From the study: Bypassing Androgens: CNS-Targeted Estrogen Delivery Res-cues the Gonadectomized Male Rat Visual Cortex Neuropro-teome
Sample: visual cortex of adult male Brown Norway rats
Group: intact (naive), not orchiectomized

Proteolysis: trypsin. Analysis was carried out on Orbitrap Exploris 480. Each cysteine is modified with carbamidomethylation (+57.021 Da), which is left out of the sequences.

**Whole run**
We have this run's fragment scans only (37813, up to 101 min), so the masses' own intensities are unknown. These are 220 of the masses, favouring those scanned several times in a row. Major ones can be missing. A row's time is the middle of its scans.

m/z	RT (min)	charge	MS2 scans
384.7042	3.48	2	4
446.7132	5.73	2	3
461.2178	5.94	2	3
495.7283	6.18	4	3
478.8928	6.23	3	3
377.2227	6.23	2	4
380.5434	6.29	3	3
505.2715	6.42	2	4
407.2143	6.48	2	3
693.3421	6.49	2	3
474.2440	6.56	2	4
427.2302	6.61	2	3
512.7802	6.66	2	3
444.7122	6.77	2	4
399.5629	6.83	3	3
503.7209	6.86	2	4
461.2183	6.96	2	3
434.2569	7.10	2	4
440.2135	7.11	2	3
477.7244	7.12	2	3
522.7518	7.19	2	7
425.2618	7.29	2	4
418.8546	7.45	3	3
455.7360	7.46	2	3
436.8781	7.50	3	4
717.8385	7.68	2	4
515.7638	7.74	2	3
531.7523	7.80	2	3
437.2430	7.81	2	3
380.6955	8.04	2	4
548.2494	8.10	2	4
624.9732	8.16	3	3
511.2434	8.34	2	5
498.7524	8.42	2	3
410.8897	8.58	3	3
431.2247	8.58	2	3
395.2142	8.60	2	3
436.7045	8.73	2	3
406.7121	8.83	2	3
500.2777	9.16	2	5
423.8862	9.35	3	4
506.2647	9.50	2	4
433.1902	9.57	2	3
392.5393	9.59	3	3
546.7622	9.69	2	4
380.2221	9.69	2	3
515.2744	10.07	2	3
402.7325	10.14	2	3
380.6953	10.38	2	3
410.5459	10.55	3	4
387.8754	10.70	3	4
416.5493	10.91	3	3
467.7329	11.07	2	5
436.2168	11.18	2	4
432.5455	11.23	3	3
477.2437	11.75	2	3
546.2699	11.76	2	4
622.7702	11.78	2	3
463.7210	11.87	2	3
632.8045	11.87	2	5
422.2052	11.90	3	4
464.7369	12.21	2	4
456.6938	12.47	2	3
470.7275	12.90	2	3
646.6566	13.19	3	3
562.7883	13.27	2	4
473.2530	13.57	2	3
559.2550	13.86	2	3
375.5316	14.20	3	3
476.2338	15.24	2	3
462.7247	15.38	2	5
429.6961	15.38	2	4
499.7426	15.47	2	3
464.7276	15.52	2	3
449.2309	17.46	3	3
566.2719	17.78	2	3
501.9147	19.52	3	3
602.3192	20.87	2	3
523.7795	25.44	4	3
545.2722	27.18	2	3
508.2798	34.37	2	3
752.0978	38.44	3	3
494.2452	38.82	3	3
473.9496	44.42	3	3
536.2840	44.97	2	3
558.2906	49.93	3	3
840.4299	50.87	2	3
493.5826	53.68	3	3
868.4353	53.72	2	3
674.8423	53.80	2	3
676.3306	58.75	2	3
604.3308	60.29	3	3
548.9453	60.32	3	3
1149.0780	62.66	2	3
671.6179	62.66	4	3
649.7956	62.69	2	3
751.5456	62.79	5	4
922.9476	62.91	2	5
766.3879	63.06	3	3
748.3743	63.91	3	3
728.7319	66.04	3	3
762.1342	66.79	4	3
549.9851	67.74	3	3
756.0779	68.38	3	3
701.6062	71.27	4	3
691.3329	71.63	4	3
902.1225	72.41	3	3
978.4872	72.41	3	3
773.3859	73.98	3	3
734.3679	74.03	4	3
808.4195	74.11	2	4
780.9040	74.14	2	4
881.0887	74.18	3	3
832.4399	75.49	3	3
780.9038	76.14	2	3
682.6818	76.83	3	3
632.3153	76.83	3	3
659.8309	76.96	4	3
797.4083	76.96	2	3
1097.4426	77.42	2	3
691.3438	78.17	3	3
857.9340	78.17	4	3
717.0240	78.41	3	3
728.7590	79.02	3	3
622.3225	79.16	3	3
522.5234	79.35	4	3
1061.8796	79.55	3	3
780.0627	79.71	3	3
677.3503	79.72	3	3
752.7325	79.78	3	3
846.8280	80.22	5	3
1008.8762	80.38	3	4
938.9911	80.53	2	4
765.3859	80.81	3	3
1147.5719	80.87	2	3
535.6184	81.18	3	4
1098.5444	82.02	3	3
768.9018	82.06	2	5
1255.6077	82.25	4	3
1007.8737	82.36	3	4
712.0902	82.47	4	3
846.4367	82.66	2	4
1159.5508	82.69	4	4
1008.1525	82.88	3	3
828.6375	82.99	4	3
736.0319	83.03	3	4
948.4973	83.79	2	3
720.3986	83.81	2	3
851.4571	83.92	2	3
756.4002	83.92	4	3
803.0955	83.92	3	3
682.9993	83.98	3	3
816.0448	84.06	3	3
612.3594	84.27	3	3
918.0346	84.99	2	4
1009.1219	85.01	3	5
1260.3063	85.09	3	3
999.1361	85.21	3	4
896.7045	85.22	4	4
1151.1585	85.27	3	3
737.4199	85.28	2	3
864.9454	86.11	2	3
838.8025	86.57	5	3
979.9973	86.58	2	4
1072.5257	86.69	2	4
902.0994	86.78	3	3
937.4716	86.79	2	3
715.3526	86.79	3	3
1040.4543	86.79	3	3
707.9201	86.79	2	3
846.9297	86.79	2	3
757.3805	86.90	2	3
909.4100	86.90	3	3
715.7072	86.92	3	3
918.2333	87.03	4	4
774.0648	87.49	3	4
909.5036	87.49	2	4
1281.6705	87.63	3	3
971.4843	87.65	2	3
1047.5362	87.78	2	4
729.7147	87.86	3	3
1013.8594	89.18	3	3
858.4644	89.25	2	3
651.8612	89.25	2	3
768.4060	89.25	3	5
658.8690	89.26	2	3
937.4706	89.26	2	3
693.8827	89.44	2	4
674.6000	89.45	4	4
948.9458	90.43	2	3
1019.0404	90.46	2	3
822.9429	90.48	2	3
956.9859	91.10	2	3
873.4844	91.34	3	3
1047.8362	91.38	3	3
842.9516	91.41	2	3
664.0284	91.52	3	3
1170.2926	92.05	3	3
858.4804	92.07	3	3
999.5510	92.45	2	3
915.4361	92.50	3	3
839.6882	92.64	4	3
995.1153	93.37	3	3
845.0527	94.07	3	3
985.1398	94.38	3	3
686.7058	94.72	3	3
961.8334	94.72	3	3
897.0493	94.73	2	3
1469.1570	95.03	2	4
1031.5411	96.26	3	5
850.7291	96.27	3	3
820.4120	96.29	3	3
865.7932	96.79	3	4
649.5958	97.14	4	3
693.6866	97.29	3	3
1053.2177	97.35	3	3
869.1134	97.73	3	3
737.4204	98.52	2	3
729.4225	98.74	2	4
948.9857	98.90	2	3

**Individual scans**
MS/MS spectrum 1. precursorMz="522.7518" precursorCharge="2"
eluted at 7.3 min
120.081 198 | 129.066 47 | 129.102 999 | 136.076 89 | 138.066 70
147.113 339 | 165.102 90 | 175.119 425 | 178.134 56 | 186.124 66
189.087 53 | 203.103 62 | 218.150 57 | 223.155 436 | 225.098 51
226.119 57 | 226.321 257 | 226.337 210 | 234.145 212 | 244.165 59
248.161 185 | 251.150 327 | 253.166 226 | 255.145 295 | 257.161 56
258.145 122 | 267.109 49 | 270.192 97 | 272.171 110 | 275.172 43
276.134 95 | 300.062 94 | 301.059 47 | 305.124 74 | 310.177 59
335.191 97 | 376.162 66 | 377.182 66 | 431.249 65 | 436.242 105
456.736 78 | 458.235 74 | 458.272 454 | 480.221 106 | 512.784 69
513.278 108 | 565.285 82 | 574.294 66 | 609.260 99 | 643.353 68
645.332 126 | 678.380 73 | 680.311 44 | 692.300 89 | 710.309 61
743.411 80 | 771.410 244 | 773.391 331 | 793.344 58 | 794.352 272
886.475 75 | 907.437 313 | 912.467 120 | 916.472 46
Shortlist:
#1 HLNDETTSK 99%
Interpreted peaks:
147.113 y1
234.145 y2
335.191 y3
436.242 y4
565.285 y5
680.311 y6
794.352 y7
907.437 y8
251.150 b2
480.221 b4
609.260 b5
710.309 b6
129.102 y1-H2O
692.300 b6-H2O
793.344 b7-H2O
223.155 a2
Probably mixed in: IRQASSQPR, charge 2, m/z 521.79; its peaks: y1 175.119, b2 270.192, y2 272.171, y5 574.294, b6 643.353, y6 645.332, b7 771.410, y7 773.391

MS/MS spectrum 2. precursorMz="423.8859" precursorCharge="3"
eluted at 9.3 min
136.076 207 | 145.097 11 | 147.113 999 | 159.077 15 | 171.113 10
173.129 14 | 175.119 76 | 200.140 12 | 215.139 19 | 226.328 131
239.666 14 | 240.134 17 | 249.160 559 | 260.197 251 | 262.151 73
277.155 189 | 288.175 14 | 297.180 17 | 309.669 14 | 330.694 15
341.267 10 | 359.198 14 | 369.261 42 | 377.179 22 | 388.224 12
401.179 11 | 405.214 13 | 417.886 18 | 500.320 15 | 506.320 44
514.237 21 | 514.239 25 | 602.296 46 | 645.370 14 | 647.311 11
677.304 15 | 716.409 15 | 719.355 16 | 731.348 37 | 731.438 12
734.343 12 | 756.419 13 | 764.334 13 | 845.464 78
Shortlist:
#1 RVLHSYHDSR 99%
Interpreted peaks:
175.119 y1
262.151 y2
377.179 y3
514.237 y4
677.304 y5
764.334 y6
369.261 b3
506.320 b4
297.180 b5++
756.419 b6
288.175 b5-H2O++
341.267 a3
417.886 precursor-H2O+++
136.076 Imm-Y

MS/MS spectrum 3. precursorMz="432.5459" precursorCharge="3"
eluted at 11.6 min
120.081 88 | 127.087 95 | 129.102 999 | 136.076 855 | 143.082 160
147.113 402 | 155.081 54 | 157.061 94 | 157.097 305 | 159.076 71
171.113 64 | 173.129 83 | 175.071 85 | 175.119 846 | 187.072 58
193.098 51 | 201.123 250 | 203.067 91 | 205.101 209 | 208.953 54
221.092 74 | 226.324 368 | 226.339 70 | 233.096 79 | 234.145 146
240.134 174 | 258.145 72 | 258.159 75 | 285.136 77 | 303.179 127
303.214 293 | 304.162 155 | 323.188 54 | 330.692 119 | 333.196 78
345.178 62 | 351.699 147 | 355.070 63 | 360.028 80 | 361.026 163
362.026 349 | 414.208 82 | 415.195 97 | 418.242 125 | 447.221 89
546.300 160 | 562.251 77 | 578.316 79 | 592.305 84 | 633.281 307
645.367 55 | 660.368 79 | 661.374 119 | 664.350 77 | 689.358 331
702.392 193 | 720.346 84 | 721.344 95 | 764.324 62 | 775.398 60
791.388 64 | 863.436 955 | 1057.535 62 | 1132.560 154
Shortlist:
#1 YGEEKPSKSDR 99%
Interpreted peaks:
175.119 y1
592.305 y5
689.358 y6
1132.560 y10
221.092 b2
1057.535 y9-H2O
193.098 a2
136.076 Imm-Y
Probably mixed in: TMADGNEK, charge 2, m/z 433.19; its peaks: y1 147.113, b2 233.096, y4 447.221, y5 562.251, y6 633.281, y7 764.324

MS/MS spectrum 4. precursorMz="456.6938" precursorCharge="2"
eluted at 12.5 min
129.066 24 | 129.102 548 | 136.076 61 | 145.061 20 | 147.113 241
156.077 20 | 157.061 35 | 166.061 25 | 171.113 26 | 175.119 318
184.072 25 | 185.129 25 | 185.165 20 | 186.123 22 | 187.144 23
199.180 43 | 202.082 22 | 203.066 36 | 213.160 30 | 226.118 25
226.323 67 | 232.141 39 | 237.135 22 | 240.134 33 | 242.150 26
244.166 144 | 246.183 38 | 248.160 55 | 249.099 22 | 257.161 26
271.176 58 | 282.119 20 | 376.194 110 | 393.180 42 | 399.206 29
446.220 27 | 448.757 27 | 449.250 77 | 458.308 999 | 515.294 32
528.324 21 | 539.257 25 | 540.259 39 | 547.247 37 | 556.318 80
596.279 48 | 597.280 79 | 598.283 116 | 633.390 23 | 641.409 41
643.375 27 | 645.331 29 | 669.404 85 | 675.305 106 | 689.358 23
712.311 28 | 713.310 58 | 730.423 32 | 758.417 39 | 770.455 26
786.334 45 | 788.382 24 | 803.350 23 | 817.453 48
Shortlist:
#1 GGSDGYGSGR 90%
Interpreted peaks:
175.119 y1
232.141 y2
376.194 y4
539.257 y5
596.279 y6
202.082 b3
184.072 b3-H2O
136.076 Imm-Y

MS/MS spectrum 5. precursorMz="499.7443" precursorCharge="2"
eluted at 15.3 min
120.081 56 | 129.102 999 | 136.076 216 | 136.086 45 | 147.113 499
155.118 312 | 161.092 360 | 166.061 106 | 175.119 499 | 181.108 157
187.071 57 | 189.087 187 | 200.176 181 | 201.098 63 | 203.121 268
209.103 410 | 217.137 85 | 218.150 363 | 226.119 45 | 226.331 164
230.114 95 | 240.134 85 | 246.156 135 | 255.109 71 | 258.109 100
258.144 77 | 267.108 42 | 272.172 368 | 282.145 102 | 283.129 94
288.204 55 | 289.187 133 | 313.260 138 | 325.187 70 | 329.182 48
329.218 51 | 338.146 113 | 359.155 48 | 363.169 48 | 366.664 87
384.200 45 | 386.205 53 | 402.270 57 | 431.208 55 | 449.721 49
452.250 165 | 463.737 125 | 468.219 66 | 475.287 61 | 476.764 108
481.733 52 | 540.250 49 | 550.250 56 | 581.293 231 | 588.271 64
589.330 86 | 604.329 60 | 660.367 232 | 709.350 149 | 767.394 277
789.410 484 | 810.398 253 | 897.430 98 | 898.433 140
Shortlist:
#1 TSTQEYAAK 99%
Interpreted peaks:
147.113 y1
218.150 y2
289.187 y3
452.250 y4
581.293 y5
709.350 y6
810.398 y7
897.430 y8
189.087 b2
129.102 y1-H2O
282.145 y5-H2O++
161.092 a2
359.155 internal-TQE
136.076 Imm-Y
Probably mixed in: AHEATLEAR, charge 2, m/z 499.26; its peaks: y1 175.119, b2 209.103, y2 246.156, b3 338.146, y5 589.330, y6 660.367, y7 789.410

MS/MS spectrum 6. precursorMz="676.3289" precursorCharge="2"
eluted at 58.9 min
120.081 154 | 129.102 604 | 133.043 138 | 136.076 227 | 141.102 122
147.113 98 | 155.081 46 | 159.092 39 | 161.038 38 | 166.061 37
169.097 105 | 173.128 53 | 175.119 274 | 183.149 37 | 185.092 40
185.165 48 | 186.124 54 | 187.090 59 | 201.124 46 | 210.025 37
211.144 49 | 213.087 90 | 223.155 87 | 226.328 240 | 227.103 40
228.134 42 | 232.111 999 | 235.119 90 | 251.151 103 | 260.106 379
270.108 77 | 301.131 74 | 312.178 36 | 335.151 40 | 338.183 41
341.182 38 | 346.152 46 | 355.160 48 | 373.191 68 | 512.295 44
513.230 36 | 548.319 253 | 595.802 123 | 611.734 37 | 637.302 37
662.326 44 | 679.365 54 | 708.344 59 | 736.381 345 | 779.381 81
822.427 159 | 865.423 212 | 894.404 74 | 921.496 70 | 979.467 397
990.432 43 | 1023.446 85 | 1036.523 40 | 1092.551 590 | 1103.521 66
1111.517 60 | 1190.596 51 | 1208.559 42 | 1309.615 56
Shortlist:
#1 CVLNEGMPIYR 99%
Interpreted peaks:
175.119 y1
338.183 y2
548.319 y4
679.365 y5
736.381 y6
865.423 y7
979.467 y8
1092.551 y9
260.106 b2
373.191 b3
133.043 a1
232.111 a2
183.149 internal-PI-CO
211.144 internal-PI
228.134 internal-LN
136.076 Imm-Y

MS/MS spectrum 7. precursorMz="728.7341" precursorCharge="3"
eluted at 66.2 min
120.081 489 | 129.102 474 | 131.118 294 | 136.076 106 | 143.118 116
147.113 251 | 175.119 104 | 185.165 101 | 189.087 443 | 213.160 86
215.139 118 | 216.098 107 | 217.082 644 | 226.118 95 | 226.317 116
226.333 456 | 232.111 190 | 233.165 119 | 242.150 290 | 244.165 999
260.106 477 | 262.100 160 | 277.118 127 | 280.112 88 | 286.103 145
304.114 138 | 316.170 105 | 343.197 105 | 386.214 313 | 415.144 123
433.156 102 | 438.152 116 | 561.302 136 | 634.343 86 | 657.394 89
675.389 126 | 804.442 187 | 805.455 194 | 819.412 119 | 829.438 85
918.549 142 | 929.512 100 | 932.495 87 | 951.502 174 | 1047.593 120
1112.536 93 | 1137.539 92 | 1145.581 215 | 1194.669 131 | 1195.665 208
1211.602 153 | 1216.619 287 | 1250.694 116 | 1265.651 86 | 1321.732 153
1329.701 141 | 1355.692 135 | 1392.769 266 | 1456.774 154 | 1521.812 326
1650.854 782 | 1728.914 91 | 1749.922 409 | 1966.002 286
Shortlist:
#1 LQTLATNLLASEASDKGNLPK 99%
Interpreted peaks:
147.113 y1
244.165 y2
929.512 y9
1145.581 y11
1216.619 y12
1329.701 y13
829.438 y16++
1728.914 y17
242.150 b2
343.197 b3
129.102 y1-H2O
Probably mixed in: SESEVEEAAAIIAQRPDNPR, charge 3, m/z 728.03; its peaks: y1 175.119, b2 217.082, b3 304.114, y3 386.214, b4 433.156, y11 1250.694, y12 1321.732, y13 1392.769, y14 1521.812, y15 1650.854, y16 1749.922, y18 1966.002

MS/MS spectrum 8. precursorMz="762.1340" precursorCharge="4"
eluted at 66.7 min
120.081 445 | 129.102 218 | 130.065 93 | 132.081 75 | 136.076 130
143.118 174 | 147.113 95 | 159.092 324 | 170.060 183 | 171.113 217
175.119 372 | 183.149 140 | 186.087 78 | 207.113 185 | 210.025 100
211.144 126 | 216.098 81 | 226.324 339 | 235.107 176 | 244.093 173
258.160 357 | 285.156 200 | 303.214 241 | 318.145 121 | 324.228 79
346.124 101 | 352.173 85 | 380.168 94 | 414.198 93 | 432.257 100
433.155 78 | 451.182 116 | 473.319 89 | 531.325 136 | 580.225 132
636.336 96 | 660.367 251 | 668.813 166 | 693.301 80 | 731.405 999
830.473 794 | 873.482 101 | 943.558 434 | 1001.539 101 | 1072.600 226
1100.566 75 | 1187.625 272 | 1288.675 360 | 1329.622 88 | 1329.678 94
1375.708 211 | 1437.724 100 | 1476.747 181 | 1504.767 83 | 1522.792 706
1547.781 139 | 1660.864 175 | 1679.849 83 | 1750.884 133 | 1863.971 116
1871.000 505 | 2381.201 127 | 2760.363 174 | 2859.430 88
Shortlist:
#1 WVGGQHPCFIIAEIGQNHQGDLDVAKR 90%
Interpreted peaks:
175.119 y1
303.214 y2
473.319 y4
873.482 y8
1001.539 y9
1437.724 y13
1679.849 y15
1750.884 y16
1863.971 y17
2381.201 y21
2760.363 y25
2859.430 y26
258.160 a2
380.168 internal-QNH
120.081 Imm-F
159.092 Imm-W
Probably mixed in: VANEPILAFTQGSPERDALQK, charge 3, m/z 762.07; its peaks: y1 147.113, b2 171.113, b3 285.156, b4 414.198, y10 1100.566, y12 1329.678, y13 1476.747, y14 1547.781, y15 1660.864, y17 1871.000

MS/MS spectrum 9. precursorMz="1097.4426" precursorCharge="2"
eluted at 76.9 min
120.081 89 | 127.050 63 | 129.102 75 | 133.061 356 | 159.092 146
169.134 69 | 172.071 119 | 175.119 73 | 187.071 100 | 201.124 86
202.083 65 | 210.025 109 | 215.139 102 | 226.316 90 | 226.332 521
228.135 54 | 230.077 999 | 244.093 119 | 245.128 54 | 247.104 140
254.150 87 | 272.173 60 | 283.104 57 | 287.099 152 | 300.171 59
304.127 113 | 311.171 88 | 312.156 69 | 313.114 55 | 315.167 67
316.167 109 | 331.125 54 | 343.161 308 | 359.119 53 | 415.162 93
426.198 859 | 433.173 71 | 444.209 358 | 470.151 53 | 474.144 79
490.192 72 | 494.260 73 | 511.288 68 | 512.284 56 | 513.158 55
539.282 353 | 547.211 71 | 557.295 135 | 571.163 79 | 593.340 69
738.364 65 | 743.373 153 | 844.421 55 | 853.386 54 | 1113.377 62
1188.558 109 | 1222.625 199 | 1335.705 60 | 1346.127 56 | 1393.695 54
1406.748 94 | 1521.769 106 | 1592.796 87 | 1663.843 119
Shortlist:
#1 DNLTLWTSDQQDDDGGEGNN 99%
Interpreted peaks:
133.061 y1
247.104 y2
304.127 y3
433.173 y4
490.192 y5
547.211 y6
230.077 b2
343.161 b3
444.209 b4
557.295 b5
743.373 b6
844.421 b7
287.099 y3-NH3
415.162 y4-H2O
426.198 b4-H2O
539.282 b5-H2O
202.083 a2
315.167 a3
172.071 internal-GN
187.071 internal-GE
215.139 internal-LT
228.135 internal-NL
244.093 internal-DQ
272.173 internal-LW-CO
300.171 internal-LW
313.114 internal-SDQ-H2O
331.125 internal-SDQ
359.119 internal-QDD
474.144 internal-QDDD
159.092 Imm-W

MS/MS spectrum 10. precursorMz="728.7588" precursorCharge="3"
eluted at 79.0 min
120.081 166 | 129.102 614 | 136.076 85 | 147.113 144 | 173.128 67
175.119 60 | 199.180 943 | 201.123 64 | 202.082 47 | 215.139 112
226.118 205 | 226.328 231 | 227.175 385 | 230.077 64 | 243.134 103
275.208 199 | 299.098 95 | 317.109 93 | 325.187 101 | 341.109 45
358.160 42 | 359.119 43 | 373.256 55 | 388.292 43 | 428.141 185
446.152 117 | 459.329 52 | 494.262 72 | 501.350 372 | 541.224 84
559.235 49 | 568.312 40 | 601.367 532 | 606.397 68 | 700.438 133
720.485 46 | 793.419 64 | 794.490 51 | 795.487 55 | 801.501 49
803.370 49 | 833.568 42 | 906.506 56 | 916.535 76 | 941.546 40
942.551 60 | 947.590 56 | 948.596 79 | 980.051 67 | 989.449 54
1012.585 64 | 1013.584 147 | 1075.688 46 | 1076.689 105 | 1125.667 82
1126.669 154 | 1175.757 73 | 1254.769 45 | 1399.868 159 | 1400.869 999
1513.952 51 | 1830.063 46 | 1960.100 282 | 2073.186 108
Shortlist:
#1 ILEDNSIPQVKDIIFAIKK 99%
Interpreted peaks:
147.113 y1
275.208 y2
388.292 y3
459.329 y4
606.397 y5
947.590 y8
1075.688 y9
1399.868 y12
700.438 y12++
227.175 b2
129.102 y1-H2O
199.180 a2
299.098 internal-DNS-H2O
317.109 internal-DNS
325.187 internal-PQV
341.109 internal-EDN-H2O
358.160 internal-LED
359.119 internal-EDN
446.152 internal-EDNS
568.312 internal-PQVKD
120.081 Imm-F

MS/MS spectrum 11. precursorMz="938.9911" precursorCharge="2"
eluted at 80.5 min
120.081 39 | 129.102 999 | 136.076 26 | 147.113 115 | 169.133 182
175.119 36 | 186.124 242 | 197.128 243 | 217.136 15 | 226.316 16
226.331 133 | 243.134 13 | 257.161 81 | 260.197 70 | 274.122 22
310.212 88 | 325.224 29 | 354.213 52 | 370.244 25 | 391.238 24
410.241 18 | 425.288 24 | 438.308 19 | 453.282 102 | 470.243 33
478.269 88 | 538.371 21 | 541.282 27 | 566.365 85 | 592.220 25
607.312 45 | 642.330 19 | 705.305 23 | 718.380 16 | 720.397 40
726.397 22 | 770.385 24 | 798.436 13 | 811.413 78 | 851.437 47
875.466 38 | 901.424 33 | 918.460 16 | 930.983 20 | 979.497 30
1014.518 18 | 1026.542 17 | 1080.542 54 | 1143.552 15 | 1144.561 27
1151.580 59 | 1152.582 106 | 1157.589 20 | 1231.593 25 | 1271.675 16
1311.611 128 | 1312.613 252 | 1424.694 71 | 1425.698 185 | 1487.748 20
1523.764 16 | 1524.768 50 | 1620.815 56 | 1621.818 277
Shortlist:
#1 AGKPVICATQMLESMIK 99%
Interpreted peaks:
147.113 y1
260.197 y2
391.238 y3
478.269 y4
607.312 y5
720.397 y6
851.437 y7
979.497 y8
1080.542 y9
1151.580 y10
1311.611 y11
1424.694 y12
1523.764 y13
1620.815 y14
257.161 b3
354.213 b4
453.282 b5
566.365 b6
726.397 b7
1026.542 b10
1157.589 b11
129.102 y1-H2O
425.288 a5
538.371 a6
310.212 internal-PVI
325.224 internal-KPV
438.308 internal-KPVI
470.243 internal-PVIC
541.282 internal-PVICA
642.330 internal-PVICAT

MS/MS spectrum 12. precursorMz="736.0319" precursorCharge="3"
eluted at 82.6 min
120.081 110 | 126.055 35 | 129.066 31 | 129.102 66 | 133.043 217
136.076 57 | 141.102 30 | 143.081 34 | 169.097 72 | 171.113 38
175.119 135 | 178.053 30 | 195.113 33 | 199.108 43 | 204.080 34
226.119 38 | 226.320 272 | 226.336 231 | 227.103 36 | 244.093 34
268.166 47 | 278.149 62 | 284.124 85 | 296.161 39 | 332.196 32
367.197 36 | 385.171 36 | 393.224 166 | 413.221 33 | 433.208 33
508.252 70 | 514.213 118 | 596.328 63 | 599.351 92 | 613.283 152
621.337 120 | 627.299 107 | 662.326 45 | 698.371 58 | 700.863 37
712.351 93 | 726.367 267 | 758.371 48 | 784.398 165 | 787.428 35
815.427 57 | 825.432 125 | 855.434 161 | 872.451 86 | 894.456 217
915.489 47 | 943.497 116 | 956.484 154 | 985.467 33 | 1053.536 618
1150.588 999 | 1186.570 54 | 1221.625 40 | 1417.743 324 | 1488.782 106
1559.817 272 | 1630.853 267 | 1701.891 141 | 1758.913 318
Shortlist:
#1 LPADTEVVCAPPTAYIDFAR 99%
Interpreted peaks:
175.119 y1
393.224 y3
508.252 y4
621.337 y5
784.398 y6
855.434 y7
956.484 y8
1053.536 y9
1150.588 y10
1221.625 y11
627.299 b6
726.367 b7
825.432 b8
985.467 b9
698.371 a7
141.102 internal-PA-CO
169.097 internal-PA
171.113 internal-PT-CO
195.113 internal-PP
199.108 internal-PT
278.149 internal-PPT-H2O
284.124 internal-PAD
296.161 internal-PPT
367.197 internal-APPT
385.171 internal-PADT
433.208 internal-PTAY
514.213 internal-PADTE
613.283 internal-PADTEV
120.081 Imm-F
133.043 Imm-C(cam)
136.076 Imm-Y
Probably mixed in: RLSLESEGANEGAAAAPELSALEEAFRR, charge 4, m/z 736.87; its peaks: b5 599.351, b7 815.427, b8 872.451, b11 1186.570, y12 1417.743, y13 1488.782, y14 1559.817, y15 1630.853, y16 1701.891, y17 1758.913

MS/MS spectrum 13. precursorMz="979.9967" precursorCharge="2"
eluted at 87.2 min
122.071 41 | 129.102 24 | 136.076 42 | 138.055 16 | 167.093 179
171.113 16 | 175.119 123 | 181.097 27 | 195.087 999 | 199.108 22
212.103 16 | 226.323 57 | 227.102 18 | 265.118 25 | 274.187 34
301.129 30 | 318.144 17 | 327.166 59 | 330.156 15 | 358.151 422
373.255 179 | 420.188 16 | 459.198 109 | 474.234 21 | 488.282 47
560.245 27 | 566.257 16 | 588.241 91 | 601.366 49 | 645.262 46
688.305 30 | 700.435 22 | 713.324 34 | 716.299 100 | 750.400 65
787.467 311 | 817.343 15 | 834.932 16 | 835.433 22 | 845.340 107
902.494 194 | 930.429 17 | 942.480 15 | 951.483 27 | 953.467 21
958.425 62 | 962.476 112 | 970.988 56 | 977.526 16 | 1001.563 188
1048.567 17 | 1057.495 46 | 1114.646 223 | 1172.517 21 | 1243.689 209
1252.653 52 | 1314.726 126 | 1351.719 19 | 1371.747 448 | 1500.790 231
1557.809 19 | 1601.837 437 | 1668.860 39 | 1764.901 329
Shortlist:
#1 GHYTEGAELVDSVLDVVR 99%
Interpreted peaks:
175.119 y1
274.187 y2
373.255 y3
488.282 y4
601.366 y5
700.435 y6
787.467 y7
902.494 y8
1001.563 y9
1114.646 y10
1243.689 y11
1314.726 y12
1371.747 y13
1500.790 y14
1601.837 y15
1764.901 y16
951.483 y17++
195.087 b2
358.151 b3
459.198 b4
588.241 b5
645.262 b6
716.299 b7
845.340 b8
958.425 b9
1057.495 b10
1172.517 b11
942.480 y17-H2O++
167.093 a2
330.156 a3
560.245 a5
688.305 a7
817.343 a8
930.429 a9
970.988 precursor-H2O++
265.118 internal-YT
301.129 internal-HY
136.076 Imm-Y

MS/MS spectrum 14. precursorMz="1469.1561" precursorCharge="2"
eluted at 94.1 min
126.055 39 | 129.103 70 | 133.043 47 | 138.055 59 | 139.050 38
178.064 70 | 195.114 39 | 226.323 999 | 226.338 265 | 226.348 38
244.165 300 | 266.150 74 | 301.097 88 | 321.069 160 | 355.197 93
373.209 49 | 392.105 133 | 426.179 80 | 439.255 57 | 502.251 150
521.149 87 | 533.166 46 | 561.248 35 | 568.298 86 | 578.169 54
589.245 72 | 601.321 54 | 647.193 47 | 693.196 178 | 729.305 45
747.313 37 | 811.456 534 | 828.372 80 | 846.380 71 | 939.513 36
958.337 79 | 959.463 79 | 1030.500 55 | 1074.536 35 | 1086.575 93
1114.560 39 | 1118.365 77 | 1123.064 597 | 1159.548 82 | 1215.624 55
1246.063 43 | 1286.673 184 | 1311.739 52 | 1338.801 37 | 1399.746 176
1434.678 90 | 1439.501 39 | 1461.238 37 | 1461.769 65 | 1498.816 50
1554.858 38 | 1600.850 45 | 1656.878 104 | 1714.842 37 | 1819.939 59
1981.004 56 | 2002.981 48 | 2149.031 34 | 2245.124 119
Shortlist:
#1 CCAEGDPPACYGTVLAEFQPLVEEPK 99%
Interpreted peaks:
244.165 y2
373.209 y3
502.251 y4
601.321 y5
811.456 y7
939.513 y8
1086.575 y9
1215.624 y10
1286.673 y11
1399.746 y12
1498.816 y13
1656.878 y15
1819.939 y16
1074.536 y19++
2245.124 y20
1123.064 y20++
321.069 b2
392.105 b3
521.149 b4
578.169 b5
693.196 b6
958.337 b9
1118.365 b10
1439.501 b13
129.103 y1-H2O
355.197 y3-H2O
1114.560 y20-NH3++
133.043 a1
195.114 internal-PP
266.150 internal-PPA
426.179 internal-PPAC
439.255 internal-PLVE
568.298 internal-PLVEE
589.245 internal-PPACY

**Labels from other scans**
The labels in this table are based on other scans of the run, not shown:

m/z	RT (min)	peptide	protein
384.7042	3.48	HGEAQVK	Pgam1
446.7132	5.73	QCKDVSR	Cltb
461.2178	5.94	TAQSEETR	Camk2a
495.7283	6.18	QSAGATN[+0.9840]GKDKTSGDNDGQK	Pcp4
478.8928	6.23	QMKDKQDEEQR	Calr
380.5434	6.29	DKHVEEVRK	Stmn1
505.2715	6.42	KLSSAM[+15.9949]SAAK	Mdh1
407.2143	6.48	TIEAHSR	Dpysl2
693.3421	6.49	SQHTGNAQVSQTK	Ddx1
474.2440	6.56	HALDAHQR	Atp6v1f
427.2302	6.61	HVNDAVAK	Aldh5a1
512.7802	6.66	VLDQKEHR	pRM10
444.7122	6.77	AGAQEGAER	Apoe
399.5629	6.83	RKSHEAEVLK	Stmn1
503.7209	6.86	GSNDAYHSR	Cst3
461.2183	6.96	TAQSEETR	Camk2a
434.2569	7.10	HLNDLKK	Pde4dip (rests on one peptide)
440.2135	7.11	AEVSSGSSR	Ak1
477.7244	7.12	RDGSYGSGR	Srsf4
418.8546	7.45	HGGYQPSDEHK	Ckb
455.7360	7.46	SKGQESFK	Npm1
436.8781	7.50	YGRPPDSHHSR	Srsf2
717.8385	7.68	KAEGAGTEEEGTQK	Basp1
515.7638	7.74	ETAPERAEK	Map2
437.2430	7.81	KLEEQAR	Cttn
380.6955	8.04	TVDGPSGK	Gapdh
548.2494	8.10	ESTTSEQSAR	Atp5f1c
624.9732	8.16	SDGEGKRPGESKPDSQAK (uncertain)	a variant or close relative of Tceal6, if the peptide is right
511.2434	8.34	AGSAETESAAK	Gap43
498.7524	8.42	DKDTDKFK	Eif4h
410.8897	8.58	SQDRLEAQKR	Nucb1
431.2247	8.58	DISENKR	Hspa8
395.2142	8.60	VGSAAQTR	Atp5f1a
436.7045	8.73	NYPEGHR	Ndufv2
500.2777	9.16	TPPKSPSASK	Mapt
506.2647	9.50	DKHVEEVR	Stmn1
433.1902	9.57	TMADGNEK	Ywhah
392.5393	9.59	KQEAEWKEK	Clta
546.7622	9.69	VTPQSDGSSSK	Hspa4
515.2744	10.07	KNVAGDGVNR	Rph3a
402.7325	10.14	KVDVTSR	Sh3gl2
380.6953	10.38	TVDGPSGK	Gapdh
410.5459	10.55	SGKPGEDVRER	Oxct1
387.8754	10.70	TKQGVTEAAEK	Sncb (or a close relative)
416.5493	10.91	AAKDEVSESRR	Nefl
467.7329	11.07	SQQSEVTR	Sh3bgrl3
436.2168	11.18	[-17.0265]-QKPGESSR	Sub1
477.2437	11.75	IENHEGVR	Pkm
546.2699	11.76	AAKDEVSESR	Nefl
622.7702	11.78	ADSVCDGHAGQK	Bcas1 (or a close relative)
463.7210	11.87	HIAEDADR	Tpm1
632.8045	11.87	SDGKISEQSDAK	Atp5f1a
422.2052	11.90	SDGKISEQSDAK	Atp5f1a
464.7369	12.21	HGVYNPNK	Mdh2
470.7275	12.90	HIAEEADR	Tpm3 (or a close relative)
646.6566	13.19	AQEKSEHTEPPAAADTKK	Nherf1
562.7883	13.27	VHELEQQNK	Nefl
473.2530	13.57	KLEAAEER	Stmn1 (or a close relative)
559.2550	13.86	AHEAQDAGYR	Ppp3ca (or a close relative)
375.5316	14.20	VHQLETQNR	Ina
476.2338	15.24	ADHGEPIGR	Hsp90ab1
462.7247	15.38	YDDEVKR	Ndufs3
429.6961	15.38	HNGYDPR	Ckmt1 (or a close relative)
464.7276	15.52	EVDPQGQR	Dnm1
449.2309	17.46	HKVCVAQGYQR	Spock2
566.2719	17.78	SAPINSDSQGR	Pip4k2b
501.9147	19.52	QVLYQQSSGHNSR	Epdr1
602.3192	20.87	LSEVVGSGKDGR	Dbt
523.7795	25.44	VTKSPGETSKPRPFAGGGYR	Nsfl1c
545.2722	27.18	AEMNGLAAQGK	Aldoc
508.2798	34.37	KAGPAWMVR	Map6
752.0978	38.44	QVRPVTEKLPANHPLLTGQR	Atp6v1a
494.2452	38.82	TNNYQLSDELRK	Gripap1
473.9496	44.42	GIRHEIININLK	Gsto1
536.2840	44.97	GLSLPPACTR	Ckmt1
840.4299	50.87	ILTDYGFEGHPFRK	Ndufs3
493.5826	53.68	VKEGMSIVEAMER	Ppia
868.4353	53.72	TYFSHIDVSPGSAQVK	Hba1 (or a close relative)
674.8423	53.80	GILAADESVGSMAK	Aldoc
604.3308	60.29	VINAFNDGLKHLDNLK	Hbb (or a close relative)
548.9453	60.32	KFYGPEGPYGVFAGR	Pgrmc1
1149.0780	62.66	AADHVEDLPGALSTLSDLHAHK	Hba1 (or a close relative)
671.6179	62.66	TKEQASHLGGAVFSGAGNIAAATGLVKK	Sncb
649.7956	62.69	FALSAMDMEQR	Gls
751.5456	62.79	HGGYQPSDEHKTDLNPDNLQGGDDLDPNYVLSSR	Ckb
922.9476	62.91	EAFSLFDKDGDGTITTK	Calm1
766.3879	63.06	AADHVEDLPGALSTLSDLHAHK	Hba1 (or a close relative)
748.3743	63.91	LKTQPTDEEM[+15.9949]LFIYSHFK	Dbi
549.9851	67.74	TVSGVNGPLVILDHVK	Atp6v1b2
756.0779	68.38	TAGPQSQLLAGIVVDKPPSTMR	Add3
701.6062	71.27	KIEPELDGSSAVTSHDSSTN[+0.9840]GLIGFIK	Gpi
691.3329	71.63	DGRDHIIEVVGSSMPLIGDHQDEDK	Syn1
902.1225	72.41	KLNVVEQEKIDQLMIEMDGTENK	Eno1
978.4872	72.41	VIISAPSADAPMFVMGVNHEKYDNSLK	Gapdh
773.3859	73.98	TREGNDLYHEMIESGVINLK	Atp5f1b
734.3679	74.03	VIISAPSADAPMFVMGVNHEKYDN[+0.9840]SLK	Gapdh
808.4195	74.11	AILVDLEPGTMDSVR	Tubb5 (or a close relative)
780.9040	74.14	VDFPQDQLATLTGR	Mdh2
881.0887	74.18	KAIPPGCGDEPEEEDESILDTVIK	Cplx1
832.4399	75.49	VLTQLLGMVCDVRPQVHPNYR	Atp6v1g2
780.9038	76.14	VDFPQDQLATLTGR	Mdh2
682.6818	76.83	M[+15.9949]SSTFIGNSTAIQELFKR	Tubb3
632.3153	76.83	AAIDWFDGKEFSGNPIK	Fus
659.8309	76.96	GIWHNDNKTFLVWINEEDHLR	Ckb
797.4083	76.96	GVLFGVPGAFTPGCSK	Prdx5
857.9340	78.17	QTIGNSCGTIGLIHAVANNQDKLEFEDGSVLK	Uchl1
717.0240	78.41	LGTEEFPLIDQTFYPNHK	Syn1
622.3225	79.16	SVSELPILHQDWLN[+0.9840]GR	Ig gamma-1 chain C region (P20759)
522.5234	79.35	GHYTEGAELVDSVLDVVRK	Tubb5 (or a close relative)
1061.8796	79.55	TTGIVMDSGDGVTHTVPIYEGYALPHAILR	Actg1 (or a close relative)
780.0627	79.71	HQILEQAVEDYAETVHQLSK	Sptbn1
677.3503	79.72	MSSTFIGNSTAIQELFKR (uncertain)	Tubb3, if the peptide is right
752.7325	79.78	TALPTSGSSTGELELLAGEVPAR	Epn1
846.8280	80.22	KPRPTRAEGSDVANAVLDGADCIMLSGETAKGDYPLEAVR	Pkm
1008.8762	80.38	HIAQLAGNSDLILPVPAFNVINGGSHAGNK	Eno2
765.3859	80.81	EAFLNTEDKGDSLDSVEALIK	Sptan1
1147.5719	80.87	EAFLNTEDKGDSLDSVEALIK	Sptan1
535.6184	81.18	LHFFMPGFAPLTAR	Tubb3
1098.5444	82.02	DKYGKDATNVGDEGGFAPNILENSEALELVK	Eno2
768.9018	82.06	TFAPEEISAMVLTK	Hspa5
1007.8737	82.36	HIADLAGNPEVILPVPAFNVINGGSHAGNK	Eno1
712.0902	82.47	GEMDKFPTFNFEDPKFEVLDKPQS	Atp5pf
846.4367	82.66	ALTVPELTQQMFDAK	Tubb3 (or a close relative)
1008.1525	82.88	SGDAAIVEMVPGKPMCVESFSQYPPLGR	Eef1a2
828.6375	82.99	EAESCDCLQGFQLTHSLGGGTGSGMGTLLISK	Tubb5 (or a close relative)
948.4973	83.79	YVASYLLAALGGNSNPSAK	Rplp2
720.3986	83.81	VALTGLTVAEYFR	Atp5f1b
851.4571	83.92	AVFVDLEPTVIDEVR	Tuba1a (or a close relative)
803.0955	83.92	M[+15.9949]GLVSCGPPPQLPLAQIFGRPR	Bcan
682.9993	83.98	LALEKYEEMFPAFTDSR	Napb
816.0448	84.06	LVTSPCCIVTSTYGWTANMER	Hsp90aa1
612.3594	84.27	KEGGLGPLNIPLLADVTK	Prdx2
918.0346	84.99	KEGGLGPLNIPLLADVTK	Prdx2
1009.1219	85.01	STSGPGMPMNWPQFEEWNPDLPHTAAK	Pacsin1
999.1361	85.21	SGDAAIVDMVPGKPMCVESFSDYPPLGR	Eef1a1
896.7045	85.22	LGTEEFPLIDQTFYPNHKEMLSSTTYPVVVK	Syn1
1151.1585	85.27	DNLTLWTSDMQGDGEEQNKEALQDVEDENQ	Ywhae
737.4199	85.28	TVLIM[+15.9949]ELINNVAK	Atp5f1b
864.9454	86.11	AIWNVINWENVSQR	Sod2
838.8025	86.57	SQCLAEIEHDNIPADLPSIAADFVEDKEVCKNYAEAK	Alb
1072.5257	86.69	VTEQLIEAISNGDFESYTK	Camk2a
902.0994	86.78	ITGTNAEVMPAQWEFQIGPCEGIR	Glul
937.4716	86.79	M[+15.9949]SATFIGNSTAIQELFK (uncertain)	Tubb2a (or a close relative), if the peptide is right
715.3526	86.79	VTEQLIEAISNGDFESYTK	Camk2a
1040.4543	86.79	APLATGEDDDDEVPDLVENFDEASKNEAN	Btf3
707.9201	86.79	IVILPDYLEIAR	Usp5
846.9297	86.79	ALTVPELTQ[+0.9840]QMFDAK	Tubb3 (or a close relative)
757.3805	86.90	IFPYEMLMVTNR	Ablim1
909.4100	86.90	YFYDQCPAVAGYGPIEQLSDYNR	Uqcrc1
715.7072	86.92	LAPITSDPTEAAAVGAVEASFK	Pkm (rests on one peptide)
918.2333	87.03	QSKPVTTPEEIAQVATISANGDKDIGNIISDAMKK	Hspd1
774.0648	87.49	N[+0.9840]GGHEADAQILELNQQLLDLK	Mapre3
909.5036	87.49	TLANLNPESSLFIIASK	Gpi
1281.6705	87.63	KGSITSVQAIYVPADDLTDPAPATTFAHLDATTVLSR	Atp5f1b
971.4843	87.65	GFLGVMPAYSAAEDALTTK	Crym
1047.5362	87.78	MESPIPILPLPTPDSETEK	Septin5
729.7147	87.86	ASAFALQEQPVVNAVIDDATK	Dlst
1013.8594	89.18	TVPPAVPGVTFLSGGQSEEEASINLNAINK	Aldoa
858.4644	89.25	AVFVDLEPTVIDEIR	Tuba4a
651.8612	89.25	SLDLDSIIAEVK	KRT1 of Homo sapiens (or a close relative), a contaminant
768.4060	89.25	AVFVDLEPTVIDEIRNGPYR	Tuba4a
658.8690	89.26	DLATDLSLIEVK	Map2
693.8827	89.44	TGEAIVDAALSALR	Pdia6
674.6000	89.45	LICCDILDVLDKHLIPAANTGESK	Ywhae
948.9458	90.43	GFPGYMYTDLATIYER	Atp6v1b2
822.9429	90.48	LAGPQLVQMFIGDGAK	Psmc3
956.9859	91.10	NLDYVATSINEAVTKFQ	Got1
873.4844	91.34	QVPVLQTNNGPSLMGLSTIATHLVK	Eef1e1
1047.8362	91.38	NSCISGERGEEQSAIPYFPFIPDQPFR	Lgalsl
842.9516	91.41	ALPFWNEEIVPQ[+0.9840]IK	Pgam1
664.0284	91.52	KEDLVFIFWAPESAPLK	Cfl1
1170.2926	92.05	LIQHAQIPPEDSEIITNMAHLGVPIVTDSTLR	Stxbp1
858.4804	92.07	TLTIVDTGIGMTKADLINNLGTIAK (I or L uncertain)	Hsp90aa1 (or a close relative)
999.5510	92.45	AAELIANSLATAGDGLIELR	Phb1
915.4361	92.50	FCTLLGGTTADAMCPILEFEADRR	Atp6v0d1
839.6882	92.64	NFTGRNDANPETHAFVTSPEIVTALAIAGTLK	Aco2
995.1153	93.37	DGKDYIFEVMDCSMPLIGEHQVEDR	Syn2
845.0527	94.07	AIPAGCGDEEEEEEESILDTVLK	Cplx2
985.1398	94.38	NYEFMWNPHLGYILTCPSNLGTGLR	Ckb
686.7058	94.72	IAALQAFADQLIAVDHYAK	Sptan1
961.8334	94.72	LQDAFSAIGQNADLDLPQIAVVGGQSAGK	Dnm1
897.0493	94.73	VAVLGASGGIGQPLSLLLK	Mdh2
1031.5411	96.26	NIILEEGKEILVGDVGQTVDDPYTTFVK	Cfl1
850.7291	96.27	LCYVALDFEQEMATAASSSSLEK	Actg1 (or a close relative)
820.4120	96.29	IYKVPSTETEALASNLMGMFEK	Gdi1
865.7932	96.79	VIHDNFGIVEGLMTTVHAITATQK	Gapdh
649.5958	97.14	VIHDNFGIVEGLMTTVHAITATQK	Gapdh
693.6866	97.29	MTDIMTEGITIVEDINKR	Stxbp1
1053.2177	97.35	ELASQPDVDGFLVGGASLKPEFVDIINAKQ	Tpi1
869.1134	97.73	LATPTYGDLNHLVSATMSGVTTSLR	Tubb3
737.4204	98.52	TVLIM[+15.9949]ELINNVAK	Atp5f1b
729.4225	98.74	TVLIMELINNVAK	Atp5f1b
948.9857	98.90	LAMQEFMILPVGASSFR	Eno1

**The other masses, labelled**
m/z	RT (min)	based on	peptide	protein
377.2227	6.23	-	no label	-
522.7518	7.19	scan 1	HLNDETTSK	Cyrib
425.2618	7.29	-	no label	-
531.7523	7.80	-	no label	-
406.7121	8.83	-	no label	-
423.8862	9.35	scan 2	RVLHSYHDSR	a variant or close relative of Septin11
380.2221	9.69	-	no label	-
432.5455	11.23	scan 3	YGEEKPSKSDR	Tstd3
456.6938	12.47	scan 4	GGSDGYGSGR	Hnrnpa2b1
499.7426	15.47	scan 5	TSTQEYAAK	Camk2g
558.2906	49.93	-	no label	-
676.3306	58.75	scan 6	CVLNEGMPIYR	Dnaja1
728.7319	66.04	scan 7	LQTLATNLLASEASDKGNLPK	Wdr7
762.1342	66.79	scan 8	WVGGQHPCFIIAEIGQNHQGDLDVAKR	Nans
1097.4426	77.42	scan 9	DNLTLWTSDQQDDDGGEGNN	Ywhag
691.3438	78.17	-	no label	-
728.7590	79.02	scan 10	ILEDNSIPQVKDIIFAIKK	Pdhb
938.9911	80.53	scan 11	AGKPVICATQMLESMIK	Pkm
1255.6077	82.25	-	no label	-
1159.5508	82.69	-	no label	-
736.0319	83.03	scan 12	LPADTEVVCAPPTAYIDFAR	Tpi1
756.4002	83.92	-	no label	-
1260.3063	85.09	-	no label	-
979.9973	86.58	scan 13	GHYTEGAELVDSVLDVVR	Tubb5 (or a close relative)
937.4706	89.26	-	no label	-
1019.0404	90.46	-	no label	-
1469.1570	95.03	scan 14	CCAEGDPPACYGTVLAEFQPLVEEPK	Alb

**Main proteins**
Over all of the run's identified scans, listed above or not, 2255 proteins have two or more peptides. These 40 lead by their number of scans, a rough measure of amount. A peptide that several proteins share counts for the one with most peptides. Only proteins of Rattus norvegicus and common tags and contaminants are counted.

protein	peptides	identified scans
Tubulin beta-5 chain (Tubb5, P69897)	48	230
Spectrin alpha chain, non-erythrocytic 1 (Sptan1, P16086)	152	225
Glyceraldehyde-3-phosphate dehydrogenase (Gapdh, P04797)	51	218
Hemoglobin subunit beta-1 (Hbb, P02091)	39	217
ATP synthase F(1) complex catalytic subunit beta, mitochondrial (Atp5f1b, P10719)	29	203
Creatine kinase B-type (Ckb, P07335)	35	195
Hemoglobin subunit alpha-1/2 (Hba1, P01946)	24	171
Actin, cytoplasmic 2 (Actg1, P63259)	39	169
Dihydropyrimidinase-related protein 2 (Dpysl2, A0A8I6ANE0)	54	168
Microtubule-associated protein 2 (Map2, P15146)	109	162
Alpha-enolase (Eno1, P04764)	45	162
Tubulin alpha-1A chain (Tuba1a, P68370) (or a close relative)	41	156
Heat shock cognate 71 kDa protein (Hspa8, P63018)	51	152
Dynamin-1 (Dnm1, P21575)	72	145
Clathrin heavy chain 1 (Cltc, P11442)	92	144
ATP synthase F(1) complex subunit alpha, mitochondrial (Atp5f1a, P15999)	53	138
Protein bassoon (Bsn, O88778)	101	129
Glial fibrillary acidic protein (Gfap, P47819)	57	125
Synapsin-1 (Syn1, P09951)	41	125
Spectrin beta chain (Sptbn1, A6JQC5)	88	124
Neurofilament medium polypeptide (Nefm, P12839)	66	121
Pyruvate kinase PKM (Pkm, P11980)	49	118
Fructose-bisphosphate aldolase A (Aldoa, P05065)	45	117
Albumin (Alb, P02770)	59	116
Aconitate hydratase, mitochondrial (Aco2, Q9ER34)	58	112
Heat shock protein HSP 90-alpha (Hsp90aa1, P82995)	55	112
Microtubule-associated protein 1A (Map1a, P34926)	80	107
Microtubule-associated protein tau (Mapt, P19332)	46	107
Microtubule-associated protein 6 (Map6, Q63560)	61	106
60 kDa heat shock protein, mitochondrial (Hspd1, P63039)	53	103
Protein kinase C and casein kinase substrate in neurons protein 1 (Pacsin1, Q9Z0W5)	46	102
Microtubule-associated protein 1B (Map1b, P15205)	67	101
Phosphoglycerate kinase 1 (Pgk1, P16617)	41	99
V-type proton ATPase subunit B, brain isoform (Atp6v1b2, P62815)	36	98
Malate dehydrogenase, mitochondrial (Mdh2, P04636)	33	96
Transitional endoplasmic reticulum ATPase (Vcp, P46462)	55	95
Glutamate dehydrogenase 1, mitochondrial (Glud1, P10860)	42	94
Heterogeneous nuclear ribonucleoproteins A2/B1 (Hnrnpa2b1, A7VJC2)	38	94
Tubulin beta-3 chain (Tubb3, Q4QRB4)	19	94
Neurofilament light polypeptide (Nefl, P19527)	43	93